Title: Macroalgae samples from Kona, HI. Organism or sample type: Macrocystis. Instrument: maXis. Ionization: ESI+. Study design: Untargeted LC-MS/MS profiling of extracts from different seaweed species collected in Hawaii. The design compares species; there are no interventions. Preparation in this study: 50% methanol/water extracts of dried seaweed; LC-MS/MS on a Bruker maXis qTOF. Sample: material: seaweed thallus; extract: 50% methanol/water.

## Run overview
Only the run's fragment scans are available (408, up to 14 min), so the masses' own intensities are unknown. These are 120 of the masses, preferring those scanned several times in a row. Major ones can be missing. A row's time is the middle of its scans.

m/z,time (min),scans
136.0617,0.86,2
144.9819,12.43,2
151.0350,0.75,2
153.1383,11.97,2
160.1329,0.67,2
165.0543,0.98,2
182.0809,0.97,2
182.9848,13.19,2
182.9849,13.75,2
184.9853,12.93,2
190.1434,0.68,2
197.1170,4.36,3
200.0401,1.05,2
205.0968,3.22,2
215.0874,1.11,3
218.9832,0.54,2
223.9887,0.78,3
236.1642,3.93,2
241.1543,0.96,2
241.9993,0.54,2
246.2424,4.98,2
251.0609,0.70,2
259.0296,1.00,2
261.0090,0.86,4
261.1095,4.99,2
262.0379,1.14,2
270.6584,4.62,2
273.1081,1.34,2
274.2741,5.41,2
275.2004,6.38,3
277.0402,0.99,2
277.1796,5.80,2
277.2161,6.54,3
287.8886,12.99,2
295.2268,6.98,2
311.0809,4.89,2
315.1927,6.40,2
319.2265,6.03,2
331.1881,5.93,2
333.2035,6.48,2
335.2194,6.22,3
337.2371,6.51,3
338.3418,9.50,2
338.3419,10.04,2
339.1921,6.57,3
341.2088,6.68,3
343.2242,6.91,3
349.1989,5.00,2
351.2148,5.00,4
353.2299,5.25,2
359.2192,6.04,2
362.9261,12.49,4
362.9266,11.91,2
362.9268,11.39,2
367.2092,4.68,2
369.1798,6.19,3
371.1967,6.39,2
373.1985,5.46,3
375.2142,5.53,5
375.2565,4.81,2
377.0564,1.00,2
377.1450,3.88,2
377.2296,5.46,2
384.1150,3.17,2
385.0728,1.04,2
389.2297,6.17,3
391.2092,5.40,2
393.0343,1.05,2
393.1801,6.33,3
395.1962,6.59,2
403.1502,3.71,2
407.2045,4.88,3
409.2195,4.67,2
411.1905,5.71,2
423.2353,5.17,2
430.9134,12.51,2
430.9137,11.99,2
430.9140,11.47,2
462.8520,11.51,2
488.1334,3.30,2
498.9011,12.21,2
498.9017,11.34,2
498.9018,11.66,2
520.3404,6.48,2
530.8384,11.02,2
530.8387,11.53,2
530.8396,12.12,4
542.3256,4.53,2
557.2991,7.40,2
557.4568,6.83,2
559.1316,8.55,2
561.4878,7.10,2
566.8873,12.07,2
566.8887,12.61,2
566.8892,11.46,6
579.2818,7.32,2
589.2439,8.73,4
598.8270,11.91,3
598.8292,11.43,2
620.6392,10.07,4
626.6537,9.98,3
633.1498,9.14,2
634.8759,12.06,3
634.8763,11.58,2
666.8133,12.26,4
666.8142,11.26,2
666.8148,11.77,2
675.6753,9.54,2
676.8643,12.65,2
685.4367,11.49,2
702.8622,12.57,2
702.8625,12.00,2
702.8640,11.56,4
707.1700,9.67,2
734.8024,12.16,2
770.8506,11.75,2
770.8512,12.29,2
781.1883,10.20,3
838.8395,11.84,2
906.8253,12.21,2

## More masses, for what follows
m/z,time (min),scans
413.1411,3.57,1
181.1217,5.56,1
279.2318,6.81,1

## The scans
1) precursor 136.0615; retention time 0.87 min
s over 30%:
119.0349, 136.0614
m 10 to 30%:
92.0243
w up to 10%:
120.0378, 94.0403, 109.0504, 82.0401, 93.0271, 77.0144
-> [M+H]+ of Adenine (C5H5N5); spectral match. Nc1ncnc2[nH]cnc12.
Fragment ions:
  136.0614 C5H6N5+ precursor
  119.0349 C5H3N4+ loss of NH3
  109.0504 C4H5N4+ loss of HCN
  94.0403 C4H4N3+ loss of CH2N2
  92.0243 C4H2N3+ loss of CH4N2
  82.0401 C3H4N3+ loss of C2H2N2

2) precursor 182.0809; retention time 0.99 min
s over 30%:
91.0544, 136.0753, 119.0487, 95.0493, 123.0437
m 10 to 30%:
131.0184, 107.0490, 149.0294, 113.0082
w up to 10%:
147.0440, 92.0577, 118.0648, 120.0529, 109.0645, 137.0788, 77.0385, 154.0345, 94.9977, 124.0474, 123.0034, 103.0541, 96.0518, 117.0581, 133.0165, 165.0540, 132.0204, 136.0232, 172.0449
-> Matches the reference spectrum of Tyrosine. Formula C9H11NO3, ion [M+H]+, structure NC(Cc1ccc(O)cc1)C(=O)O.
Fragment ions:
  165.0540 C9H9O3+ loss of NH3
  147.0440 C9H7O2+ loss of H2O + NH3
  136.0753 C8H10NO+ tyrosine immonium
  123.0437 C7H7O2+ loss of C2H5NO
  119.0487 C8H7O+ loss of CH5NO2
  118.0648 C8H8N+ loss of CH2O2 + H2O
  109.0645 C7H9O+ (*Cc1ccc(O)cc1)
  107.0490 C7H7O+ hydroxybenzyl
  103.0541 C8H7+ loss of CH5NO3
  95.0493 C6H7O+ (*c1ccc(O)cc1)
  91.0544 C7H7+ benzyl/tropylium
  77.0385 C6H5+ phenyl

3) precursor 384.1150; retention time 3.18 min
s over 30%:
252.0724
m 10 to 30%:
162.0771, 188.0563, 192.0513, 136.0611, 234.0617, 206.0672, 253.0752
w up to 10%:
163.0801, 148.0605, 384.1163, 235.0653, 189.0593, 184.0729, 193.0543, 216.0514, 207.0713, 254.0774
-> C14H17N5O8, seen as [M+H]+. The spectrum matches S-N6-succinyladenosine, O=C(O)CC(Nc1ncnc2c1ncn2C1OC(CO)C(O)C1O)C(=O)O (MSI level 2). No standard was run, so an isomer is possible.
Fragment ions:
  384.1163 C14H18N5O8+ precursor
  252.0724 C9H10N5O4+ (*n1cnc2c(NC(CC(=O)O)C(=O)O)ncnc21)
  234.0617 C9H8N5O3+
  216.0514 C9H6N5O2+
  206.0672 C8H8N5O2+
  192.0513 C7H6N5O2+
  188.0563 C8H6N5O+
  162.0771 C7H8N5+
  148.0605 C5H10NO4+

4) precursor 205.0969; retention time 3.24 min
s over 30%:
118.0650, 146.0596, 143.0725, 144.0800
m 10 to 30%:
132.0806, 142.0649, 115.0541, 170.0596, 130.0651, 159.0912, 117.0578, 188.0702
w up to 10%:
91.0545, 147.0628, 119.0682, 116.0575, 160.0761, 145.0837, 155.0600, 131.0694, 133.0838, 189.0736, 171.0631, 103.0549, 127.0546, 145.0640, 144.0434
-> [M+H]+, C11H12N2O2, NC(Cc1c[nH]c2ccccc12)C(=O)O, Tryptophan [level 2] Stereochemistry is not determined.
Fragment ions:
  188.0702 C11H10NO2+ loss of NH3
  170.0596 C11H8NO+ loss of H2O + NH3
  159.0912 C10H11N2+ tryptophan immonium
  146.0596 C9H8NO+ loss of C2H5NO
  144.0800 C10H10N+ loss of CH3NO2
  143.0725 C10H9N+•
  142.0649 C10H8N+ loss of CH5NO2
  132.0806 C9H10N+ (*Cc1c[nH]c2ccccc12)
  130.0651 C9H8N+ indolylmethyl (quinolinium)
  127.0546 C10H7+ loss of CH6N2O2
  118.0650 C8H8N+ (*c1c[nH]c2ccccc12)
  117.0578 C8H7N+•
  115.0541 C9H7+ loss of C2H6N2O2
  91.0545 C7H7+

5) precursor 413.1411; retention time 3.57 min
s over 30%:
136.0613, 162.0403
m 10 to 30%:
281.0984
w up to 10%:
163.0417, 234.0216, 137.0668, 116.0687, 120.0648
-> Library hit: N6-Threonylcarbamoyladenosine; C15H20N6O8; [M+H]+; C1(O)C(CO)OC(n2cnc3c(NC(=O)NC(C(=O)O)C(C)O)ncnc32)C1O.
Fragment ions:
  281.0984 C10H13N6O4+ (*n1cnc2c(NC(=O)NC(C(=O)O)C(C)O)ncnc21)
  120.0648 C4H10NO3+ (*NC(C(=O)O)C(C)O)

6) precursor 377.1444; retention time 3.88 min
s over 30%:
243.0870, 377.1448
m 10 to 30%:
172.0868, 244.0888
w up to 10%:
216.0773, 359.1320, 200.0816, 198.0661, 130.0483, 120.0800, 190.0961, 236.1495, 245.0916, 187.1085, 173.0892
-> C17H20N4O6, seen as [M+H]+. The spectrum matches Riboflavin, O=c1nc2n(CC(O)C(O)C(O)CO)c3cc(C)c(C)cc3nc-2c(=O)[nH]1 (MSI level 2).
Fragment ions:
  377.1448 C17H21N4O6+ precursor
  200.0816 C11H10N3O+
  198.0661 C11H8N3O+
  172.0868 C10H10N3+

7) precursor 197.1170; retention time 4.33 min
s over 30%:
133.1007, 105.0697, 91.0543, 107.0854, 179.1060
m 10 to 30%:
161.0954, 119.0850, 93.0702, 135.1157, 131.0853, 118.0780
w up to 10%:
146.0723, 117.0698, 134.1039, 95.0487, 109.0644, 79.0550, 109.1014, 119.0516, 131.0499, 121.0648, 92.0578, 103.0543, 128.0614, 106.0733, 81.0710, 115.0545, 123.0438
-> C11H16O3, seen as [M+H]+. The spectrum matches Loliolide, CC1(C)CC(O)CC2(C)OC(=O)C=C12 (MSI level 2).
Fragment ions:
  179.1060 C11H15O2+ loss of H2O
  161.0954 C11H13O+ loss of 2 H2O
  135.1157 C10H15+ loss of CH2O3
  133.1007 C10H13+ loss of CH2O2 + H2O
  131.0853 C10H11+
  131.0499 C9H7O+
  123.0438 C7H7O2+ loss of C4H10O
  121.0648 C8H9O+ loss of C3H8O2
  119.0850 C9H11+ loss of C2H6O3
  118.0780 C9H10+•
  117.0698 C9H9+
  115.0545 C9H7+
  109.1014 C8H13+ loss of C3H4O3
  109.0644 C7H9O+ loss of C4H8O2
  107.0854 C8H11+ loss of C3H6O3
  105.0697 C8H9+ loss of C3H8O3
  103.0543 C8H7+
  95.0487 C6H7O+
  93.0702 C7H9+
  91.0543 C7H7+
  79.0550 C6H7+

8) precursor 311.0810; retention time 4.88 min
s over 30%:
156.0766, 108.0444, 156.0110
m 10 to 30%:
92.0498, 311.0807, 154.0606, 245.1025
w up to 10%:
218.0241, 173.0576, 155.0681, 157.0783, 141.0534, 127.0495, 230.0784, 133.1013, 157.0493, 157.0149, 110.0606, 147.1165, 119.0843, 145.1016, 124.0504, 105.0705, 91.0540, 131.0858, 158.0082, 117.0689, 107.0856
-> [M+H]+ of C12H14N4O4S, probably Sulfadimethoxine, COc1cc(NS(=O)(=O)c2ccc(N)cc2)nc(OC)n1. Confidence 0.78.
Fragment ions:
  311.0807 C12H15N4O4S+ precursor
  245.1025 C12H13N4O2+ loss of H2O2S
  156.0766 C6H10N3O2+ (*Nc1cc(OC)nc(OC)n1)
  156.0110 C6H6NO2S+ (*S(=O)(=O)c1ccc(N)cc1)
  154.0606 C6H8N3O2+ (*Nc1cc(OC)nc(OC)n1)
  108.0444 C6H6NO+
  92.0498 C6H6N+ (*c1ccc(N)cc1)
Structure candidates for C12H14N4O4S [M+H]+, most likely first:
  0.78 Sulfadimethoxine, COc1cc(NS(=O)(=O)c2ccc(N)cc2)nc(OC)n1
  0.09 sulphamoprine, COc1cc(OC)nc(NS(=O)(=O)c2ccc(N)cc2)n1
  0.05 Sulfadoxine, COc1ncnc(NS(=O)(=O)c2ccc(N)cc2)c1OC
  0.08 something else

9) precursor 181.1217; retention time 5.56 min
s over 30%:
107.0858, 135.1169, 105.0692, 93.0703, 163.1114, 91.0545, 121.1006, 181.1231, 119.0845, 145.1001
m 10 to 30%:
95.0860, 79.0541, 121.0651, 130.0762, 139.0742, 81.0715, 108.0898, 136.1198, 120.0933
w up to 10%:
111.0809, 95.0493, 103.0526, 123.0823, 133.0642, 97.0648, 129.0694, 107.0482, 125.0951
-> [M+H]+ of C11H16O2; probably Dihydroactinidiolide, CC1(C)CCCC2(C)OC(=O)C=C12 or a near isomer. Confidence 0.75.
Fragment ions:
  181.1231 C11H17O2+ precursor
  163.1114 C11H15O+ loss of H2O
  145.1001 C11H13+ loss of 2 H2O
  139.0742 C8H11O2+ loss of C3H6
  135.1169 C10H15+ loss of CH2O2
  133.0642 C9H9O+
  129.0694 C10H9+
  125.0951 C8H13O+ loss of C3H4O
  121.1006 C9H13+ loss of C2H4O2
  121.0651 C8H9O+ loss of C3H8O
  120.0933 C9H12+•
  119.0845 C9H11+ loss of C2H6O2
  111.0809 C7H11O+ loss of C4H6O
  107.0858 C8H11+ loss of C3H6O2
  107.0482 C7H7O+ loss of C4H10O
  105.0692 C8H9+ loss of C3H8O2
  97.0648 C6H9O+ loss of C5H8O
  95.0860 C7H11+ loss of C4H6O2
  95.0493 C6H7O+ loss of C5H10O
  93.0703 C7H9+ loss of C4H8O2
  91.0545 C7H7+ loss of C4H10O2
  79.0541 C6H7+
Structure candidates for C11H16O2 [M+H]+, most likely first:
  0.40 Dihydroactinidiolide, CC1(C)CCCC2(C)OC(=O)C=C12
  0.60 something else

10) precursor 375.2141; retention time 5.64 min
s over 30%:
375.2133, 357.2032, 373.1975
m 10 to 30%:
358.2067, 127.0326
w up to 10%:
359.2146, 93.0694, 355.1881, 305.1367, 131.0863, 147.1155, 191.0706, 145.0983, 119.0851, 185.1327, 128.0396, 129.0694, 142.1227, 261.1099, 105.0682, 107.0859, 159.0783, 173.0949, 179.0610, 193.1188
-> Level 3: related to the [M+Na]+ ion of a known compound, CC(CCC(=O)O)C1CCC2(O)C3C(O)CC4CC(O)CCC4(C)C3CCC12C, with -C4H8 (-56.0626 Da). 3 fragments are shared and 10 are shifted. Formula C20H32O5, [M+Na]+. Treat the relationship as a lead only.
Fragment ions:
  375.2133 C20H32NaO5+ precursor
  357.2032 C20H30NaO4+ loss of H2O
  193.1188 C10H18NaO2+
  185.1327 C14H17+
  131.0863 C10H11+
  129.0694 C10H9+
  119.0851 C9H11+

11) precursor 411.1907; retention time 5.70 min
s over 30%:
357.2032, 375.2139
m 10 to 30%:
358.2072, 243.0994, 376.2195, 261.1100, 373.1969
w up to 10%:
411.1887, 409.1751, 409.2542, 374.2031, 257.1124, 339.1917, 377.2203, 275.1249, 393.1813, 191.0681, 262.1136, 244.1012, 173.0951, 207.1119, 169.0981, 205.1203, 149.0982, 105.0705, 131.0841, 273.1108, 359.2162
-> Ion C20H33ClNaO5+, likely [M+Na]+ of C20H33ClO5; structure open. Confidence 0.71.
Fragment ions:
  411.1887 C20H33ClNaO5+ precursor
  375.2139 C20H32NaO5+ loss of HCl
  261.1100 C13H18NaO4+
  243.0994 C9H20ClO5+

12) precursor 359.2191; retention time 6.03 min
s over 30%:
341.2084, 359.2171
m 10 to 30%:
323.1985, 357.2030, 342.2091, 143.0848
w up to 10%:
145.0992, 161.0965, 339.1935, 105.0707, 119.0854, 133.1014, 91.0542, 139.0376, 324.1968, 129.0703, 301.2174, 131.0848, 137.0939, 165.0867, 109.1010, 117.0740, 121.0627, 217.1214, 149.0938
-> C20H32O4, [M+Na]+: 12-hydroxy-10-(hydroxymethyl)-6-methyl-2-(4-methylpent-3-enyl)dodeca-2,6,10-trienoic acid or an isomer (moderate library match). CC(C)=CCCC(=CCCC(C)=CCCC(=CCO)CO)C(=O)O.
Fragment ions:
  359.2171 C20H32NaO4+ precursor
  341.2084 C20H30NaO3+ loss of H2O
  119.0854 C9H11+
  91.0542 C7H7+

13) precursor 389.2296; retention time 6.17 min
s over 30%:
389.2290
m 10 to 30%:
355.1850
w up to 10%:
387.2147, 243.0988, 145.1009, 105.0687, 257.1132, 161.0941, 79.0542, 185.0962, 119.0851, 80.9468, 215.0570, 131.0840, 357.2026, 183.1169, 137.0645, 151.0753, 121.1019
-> Ion C21H34NaO5+, likely [M+Na]+ of C21H34O5; structure open.

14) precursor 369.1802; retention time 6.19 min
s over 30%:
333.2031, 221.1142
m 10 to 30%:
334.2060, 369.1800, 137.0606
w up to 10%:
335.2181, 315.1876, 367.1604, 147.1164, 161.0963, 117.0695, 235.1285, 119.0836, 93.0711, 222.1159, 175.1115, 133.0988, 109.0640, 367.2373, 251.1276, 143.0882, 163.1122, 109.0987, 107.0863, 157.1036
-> Ion C18H31ClNaO4+, likely [M+Na]+ of C18H31ClO4; structure open. Confidence 0.94.
Fragment ions:
  369.1800 C18H31ClNaO4+ precursor
  333.2031 C18H30NaO4+ loss of HCl
  221.1142 C11H18NaO3+
  175.1115 C12H15O+
  161.0963 C11H13O+
  147.1164 C11H15+
  117.0695 C9H9+
  109.0640 C7H9O+

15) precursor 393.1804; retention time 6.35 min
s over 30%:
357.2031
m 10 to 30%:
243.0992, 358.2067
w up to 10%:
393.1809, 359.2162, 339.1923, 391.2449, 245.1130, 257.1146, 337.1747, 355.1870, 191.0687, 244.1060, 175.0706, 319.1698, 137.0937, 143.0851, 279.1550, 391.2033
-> Ion C20H31ClNaO4+, likely [M+Na]+ of C20H31ClO4; structure open. Confidence 0.93.
Fragment ions:
  393.1809 C20H31ClNaO4+ precursor
  357.2031 C20H30NaO4+ loss of HCl
  243.0992 C13H16NaO3+

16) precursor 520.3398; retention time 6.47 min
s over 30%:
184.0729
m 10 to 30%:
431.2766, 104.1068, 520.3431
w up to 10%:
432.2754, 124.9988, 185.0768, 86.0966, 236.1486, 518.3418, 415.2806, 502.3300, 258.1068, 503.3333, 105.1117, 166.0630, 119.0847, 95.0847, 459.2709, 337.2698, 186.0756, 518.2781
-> [M+H]+ of LPC 18:2, C26H50NO7P (rule-based lipid annotation). Double-bond position and branching are not determined.
Fragment ions:
  520.3431 C26H51NO7P+ precursor
  184.0729 C5H15NO4P+
  124.9988 C2H6O4P+
  104.1068 C5H14NO+
  86.0966 C5H12N+

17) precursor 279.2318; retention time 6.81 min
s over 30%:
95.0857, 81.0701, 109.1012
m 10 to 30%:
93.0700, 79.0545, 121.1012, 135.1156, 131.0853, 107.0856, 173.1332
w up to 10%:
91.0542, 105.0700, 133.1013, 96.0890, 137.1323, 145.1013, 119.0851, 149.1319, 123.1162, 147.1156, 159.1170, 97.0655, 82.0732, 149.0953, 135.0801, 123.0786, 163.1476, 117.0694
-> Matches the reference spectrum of FA 18:3: C18H30O2, ion [M+H]+.
Fragment ions:
  163.1476 C12H19+
  149.1319 C11H17+
  149.0953 C10H13O+
  145.1013 C11H13+
  137.1323 C10H17+
  133.1013 C10H13+
  131.0853 C10H11+
  123.1162 C9H15+
  121.1012 C9H13+
  119.0851 C9H11+
  117.0694 C9H9+
  109.1012 C8H13+
  107.0856 C8H11+
  105.0700 C8H9+
  97.0655 C6H9O+
  95.0857 C7H11+
  93.0700 C7H9+
  91.0542 C7H7+
  81.0701 C6H9+
  79.0545 C6H7+

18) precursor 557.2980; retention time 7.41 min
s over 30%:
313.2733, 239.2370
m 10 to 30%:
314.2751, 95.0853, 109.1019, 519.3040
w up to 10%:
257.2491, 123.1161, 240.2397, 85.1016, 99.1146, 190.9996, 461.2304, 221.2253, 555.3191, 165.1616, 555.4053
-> A weak lead: SQMG 16:0, C25H48O11S, [M+H]+. Confidence 0.65.
Fragment ions:
  313.2733 C19H37O3+
  239.2370 C16H31O+
  221.2253 C16H29+
  123.1161 C9H15+
  109.1019 C8H13+
  95.0853 C7H11+
  85.1016 C6H13+

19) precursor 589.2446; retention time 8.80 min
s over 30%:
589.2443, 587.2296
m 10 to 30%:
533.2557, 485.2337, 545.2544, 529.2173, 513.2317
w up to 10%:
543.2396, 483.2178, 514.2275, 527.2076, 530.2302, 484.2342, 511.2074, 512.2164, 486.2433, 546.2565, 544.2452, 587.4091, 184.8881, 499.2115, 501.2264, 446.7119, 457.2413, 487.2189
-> Ion C35H33N4O5+, likely [M+H]+ of C35H32N4O5; structure open.

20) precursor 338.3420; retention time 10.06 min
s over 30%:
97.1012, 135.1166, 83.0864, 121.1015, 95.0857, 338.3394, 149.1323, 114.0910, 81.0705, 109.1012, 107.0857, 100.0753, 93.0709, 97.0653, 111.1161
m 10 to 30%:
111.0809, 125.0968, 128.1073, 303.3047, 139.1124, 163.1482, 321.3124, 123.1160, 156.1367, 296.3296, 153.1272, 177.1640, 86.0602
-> Ion C22H44NO+, likely [M+H]+ of C22H43NO; structure open. Confidence 0.97.
Fragment ions:
  338.3394 C22H44NO+ precursor
  303.3047 C22H39+ loss of H2O + NH3
  177.1640 C13H21+
  163.1482 C12H19+
  153.1272 C10H17O+
  149.1323 C11H17+
  139.1124 C9H15O+
  135.1166 C10H15+
  128.1073 C7H14NO+
  125.0968 C8H13O+
  123.1160 C9H15+
  121.1015 C9H13+
  114.0910 C6H12NO+
  111.1161 C8H15+
  111.0809 C7H11O+
  109.1012 C8H13+
  107.0857 C8H11+
  100.0753 C5H10NO+
  97.1012 C7H13+
  97.0653 C6H9O+
  95.0857 C7H11+
  86.0602 C4H8NO+
  83.0864 C6H11+
  81.0705 C6H9+

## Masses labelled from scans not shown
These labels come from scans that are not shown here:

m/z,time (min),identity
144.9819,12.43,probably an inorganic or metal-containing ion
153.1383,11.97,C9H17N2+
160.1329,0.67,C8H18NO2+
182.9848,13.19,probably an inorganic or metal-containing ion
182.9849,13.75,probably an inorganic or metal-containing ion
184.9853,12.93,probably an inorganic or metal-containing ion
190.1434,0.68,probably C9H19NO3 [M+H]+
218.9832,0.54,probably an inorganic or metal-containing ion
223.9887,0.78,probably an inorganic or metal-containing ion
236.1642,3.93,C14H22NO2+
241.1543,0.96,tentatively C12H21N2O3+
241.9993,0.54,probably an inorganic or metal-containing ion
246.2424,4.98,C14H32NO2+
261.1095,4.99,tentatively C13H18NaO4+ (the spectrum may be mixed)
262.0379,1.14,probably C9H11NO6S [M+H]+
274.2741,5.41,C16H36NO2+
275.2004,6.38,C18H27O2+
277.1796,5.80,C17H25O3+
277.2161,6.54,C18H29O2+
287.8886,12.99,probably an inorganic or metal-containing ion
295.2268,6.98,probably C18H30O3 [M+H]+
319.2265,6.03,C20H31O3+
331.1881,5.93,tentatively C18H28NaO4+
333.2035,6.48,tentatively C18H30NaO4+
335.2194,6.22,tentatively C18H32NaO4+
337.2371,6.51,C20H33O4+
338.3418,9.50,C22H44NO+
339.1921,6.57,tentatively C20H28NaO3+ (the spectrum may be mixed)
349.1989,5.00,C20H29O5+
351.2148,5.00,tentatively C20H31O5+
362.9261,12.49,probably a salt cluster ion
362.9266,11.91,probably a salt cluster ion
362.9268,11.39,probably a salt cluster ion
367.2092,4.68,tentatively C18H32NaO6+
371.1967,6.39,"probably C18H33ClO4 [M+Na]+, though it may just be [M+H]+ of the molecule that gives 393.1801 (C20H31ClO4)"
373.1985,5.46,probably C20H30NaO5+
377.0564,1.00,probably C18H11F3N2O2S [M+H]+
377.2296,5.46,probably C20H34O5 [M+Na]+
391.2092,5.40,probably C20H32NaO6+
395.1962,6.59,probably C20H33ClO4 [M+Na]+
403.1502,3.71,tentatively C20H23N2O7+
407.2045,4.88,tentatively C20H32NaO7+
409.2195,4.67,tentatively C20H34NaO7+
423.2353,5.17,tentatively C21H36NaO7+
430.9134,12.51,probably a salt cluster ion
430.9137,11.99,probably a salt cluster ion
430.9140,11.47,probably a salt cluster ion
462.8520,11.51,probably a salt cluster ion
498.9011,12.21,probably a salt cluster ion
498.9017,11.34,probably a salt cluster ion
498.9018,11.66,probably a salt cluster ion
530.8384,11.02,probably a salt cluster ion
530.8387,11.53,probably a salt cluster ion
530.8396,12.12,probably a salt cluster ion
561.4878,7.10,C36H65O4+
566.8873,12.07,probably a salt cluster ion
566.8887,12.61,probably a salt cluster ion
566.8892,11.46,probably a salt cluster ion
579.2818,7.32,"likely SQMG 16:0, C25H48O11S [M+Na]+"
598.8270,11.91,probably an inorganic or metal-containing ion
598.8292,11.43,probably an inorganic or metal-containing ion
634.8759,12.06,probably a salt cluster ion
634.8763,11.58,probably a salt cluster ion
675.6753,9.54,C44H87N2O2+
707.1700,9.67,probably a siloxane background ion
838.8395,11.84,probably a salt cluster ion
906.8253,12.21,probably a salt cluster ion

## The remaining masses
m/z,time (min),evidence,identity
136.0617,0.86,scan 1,"putatively Adenine, C5H5N5 [M+H]+"
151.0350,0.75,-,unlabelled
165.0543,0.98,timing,probably [M+H-NH3]+ of the molecule that gives 182.0809 (putatively Tyrosine)
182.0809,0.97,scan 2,"putatively Tyrosine, C9H11NO3 [M+H]+"
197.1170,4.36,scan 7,"putatively Loliolide, C11H16O3 [M+H]+"
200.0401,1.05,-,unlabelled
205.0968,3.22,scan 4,"putatively Tryptophan, C11H12N2O2 [M+H]+"
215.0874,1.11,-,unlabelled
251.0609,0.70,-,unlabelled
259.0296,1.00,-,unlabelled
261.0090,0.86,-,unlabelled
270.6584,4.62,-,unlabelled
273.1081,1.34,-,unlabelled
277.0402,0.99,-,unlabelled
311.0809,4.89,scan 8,"likely Sulfadimethoxine, C12H14N4O4S [M+H]+, often an added standard"
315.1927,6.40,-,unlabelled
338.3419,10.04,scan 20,probably C22H43NO [M+H]+
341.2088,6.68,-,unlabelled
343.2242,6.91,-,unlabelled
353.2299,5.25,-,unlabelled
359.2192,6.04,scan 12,"tentatively 12-hydroxy-10-(hydroxymethyl)-6-methyl-2-(4-methylpent-3-enyl)dodeca-2,6,10-trienoic acid or an isomer, C20H32O4 [M+Na]+"
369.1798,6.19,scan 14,probably C18H31ClO4 [M+Na]+
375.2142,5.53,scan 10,probably C20H32O5 [M+Na]+
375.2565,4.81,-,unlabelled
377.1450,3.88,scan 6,"putatively Riboflavin, C17H20N4O6 [M+H]+"
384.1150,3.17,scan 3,"putatively S-N6-succinyladenosine, C14H17N5O8 [M+H]+"
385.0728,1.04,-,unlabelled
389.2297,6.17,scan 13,probably C21H34O5 [M+Na]+
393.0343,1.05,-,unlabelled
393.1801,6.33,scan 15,probably C20H31ClO4 [M+Na]+
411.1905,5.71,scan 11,probably C20H33ClO5 [M+Na]+
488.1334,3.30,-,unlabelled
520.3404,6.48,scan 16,"LPC 18:2, C26H50NO7P [M+H]+"
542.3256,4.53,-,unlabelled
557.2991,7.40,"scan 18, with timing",probably [M+H]+ of the molecule that gives 579.2818 (likely SQMG 16:0)
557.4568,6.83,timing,probably [2M+H]+ of the molecule that gives 279.2318 (putatively FA 18:3)
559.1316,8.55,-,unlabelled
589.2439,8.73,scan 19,probably C35H32N4O5 [M+H]+
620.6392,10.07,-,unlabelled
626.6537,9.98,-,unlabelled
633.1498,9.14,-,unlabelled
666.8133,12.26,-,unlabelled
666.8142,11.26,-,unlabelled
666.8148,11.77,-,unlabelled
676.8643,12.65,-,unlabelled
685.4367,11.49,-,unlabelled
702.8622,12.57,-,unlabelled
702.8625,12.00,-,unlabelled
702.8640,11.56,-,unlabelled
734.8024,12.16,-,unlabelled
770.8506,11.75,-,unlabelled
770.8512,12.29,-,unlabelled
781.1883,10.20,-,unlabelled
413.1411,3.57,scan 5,"putatively N6-Threonylcarbamoyladenosine, C15H20N6O8 [M+H]+"
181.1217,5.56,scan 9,"likely Dihydroactinidiolide or an isomer, C11H16O2 [M+H]+"
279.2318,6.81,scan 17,"putatively FA 18:3, C18H30O2 [M+H]+"

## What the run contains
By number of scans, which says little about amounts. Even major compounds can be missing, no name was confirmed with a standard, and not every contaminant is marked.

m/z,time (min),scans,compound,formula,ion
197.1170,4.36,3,putatively Loliolide,C11H16O3,[M+H]+
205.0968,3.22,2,putatively Tryptophan,C11H12N2O2,[M+H]+
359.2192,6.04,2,"tentatively 12-hydroxy-10-(hydroxymethyl)-6-methyl-2-(4-methylpent-3-enyl)dodeca-2,6,10-trienoic acid or an isomer",C20H32O4,[M+Na]+
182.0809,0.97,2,putatively Tyrosine,C9H11NO3,[M+H]+
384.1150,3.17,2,putatively S-N6-succinyladenosine,C14H17N5O8,[M+H]+
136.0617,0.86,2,putatively Adenine,C5H5N5,[M+H]+
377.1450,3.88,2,putatively Riboflavin,C17H20N4O6,[M+H]+
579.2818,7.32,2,likely SQMG 16:0,C25H48O11S,[M+Na]+
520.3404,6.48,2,LPC 18:2,C26H50NO7P,[M+H]+
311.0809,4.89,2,"likely Sulfadimethoxine, often an added standard",C12H14N4O4S,[M+H]+
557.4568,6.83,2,putatively FA 18:3,C18H30O2,probably [2M+H]+
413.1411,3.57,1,putatively N6-Threonylcarbamoyladenosine,C15H20N6O8,[M+H]+
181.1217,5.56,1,likely Dihydroactinidiolide or an isomer,C11H16O2,[M+H]+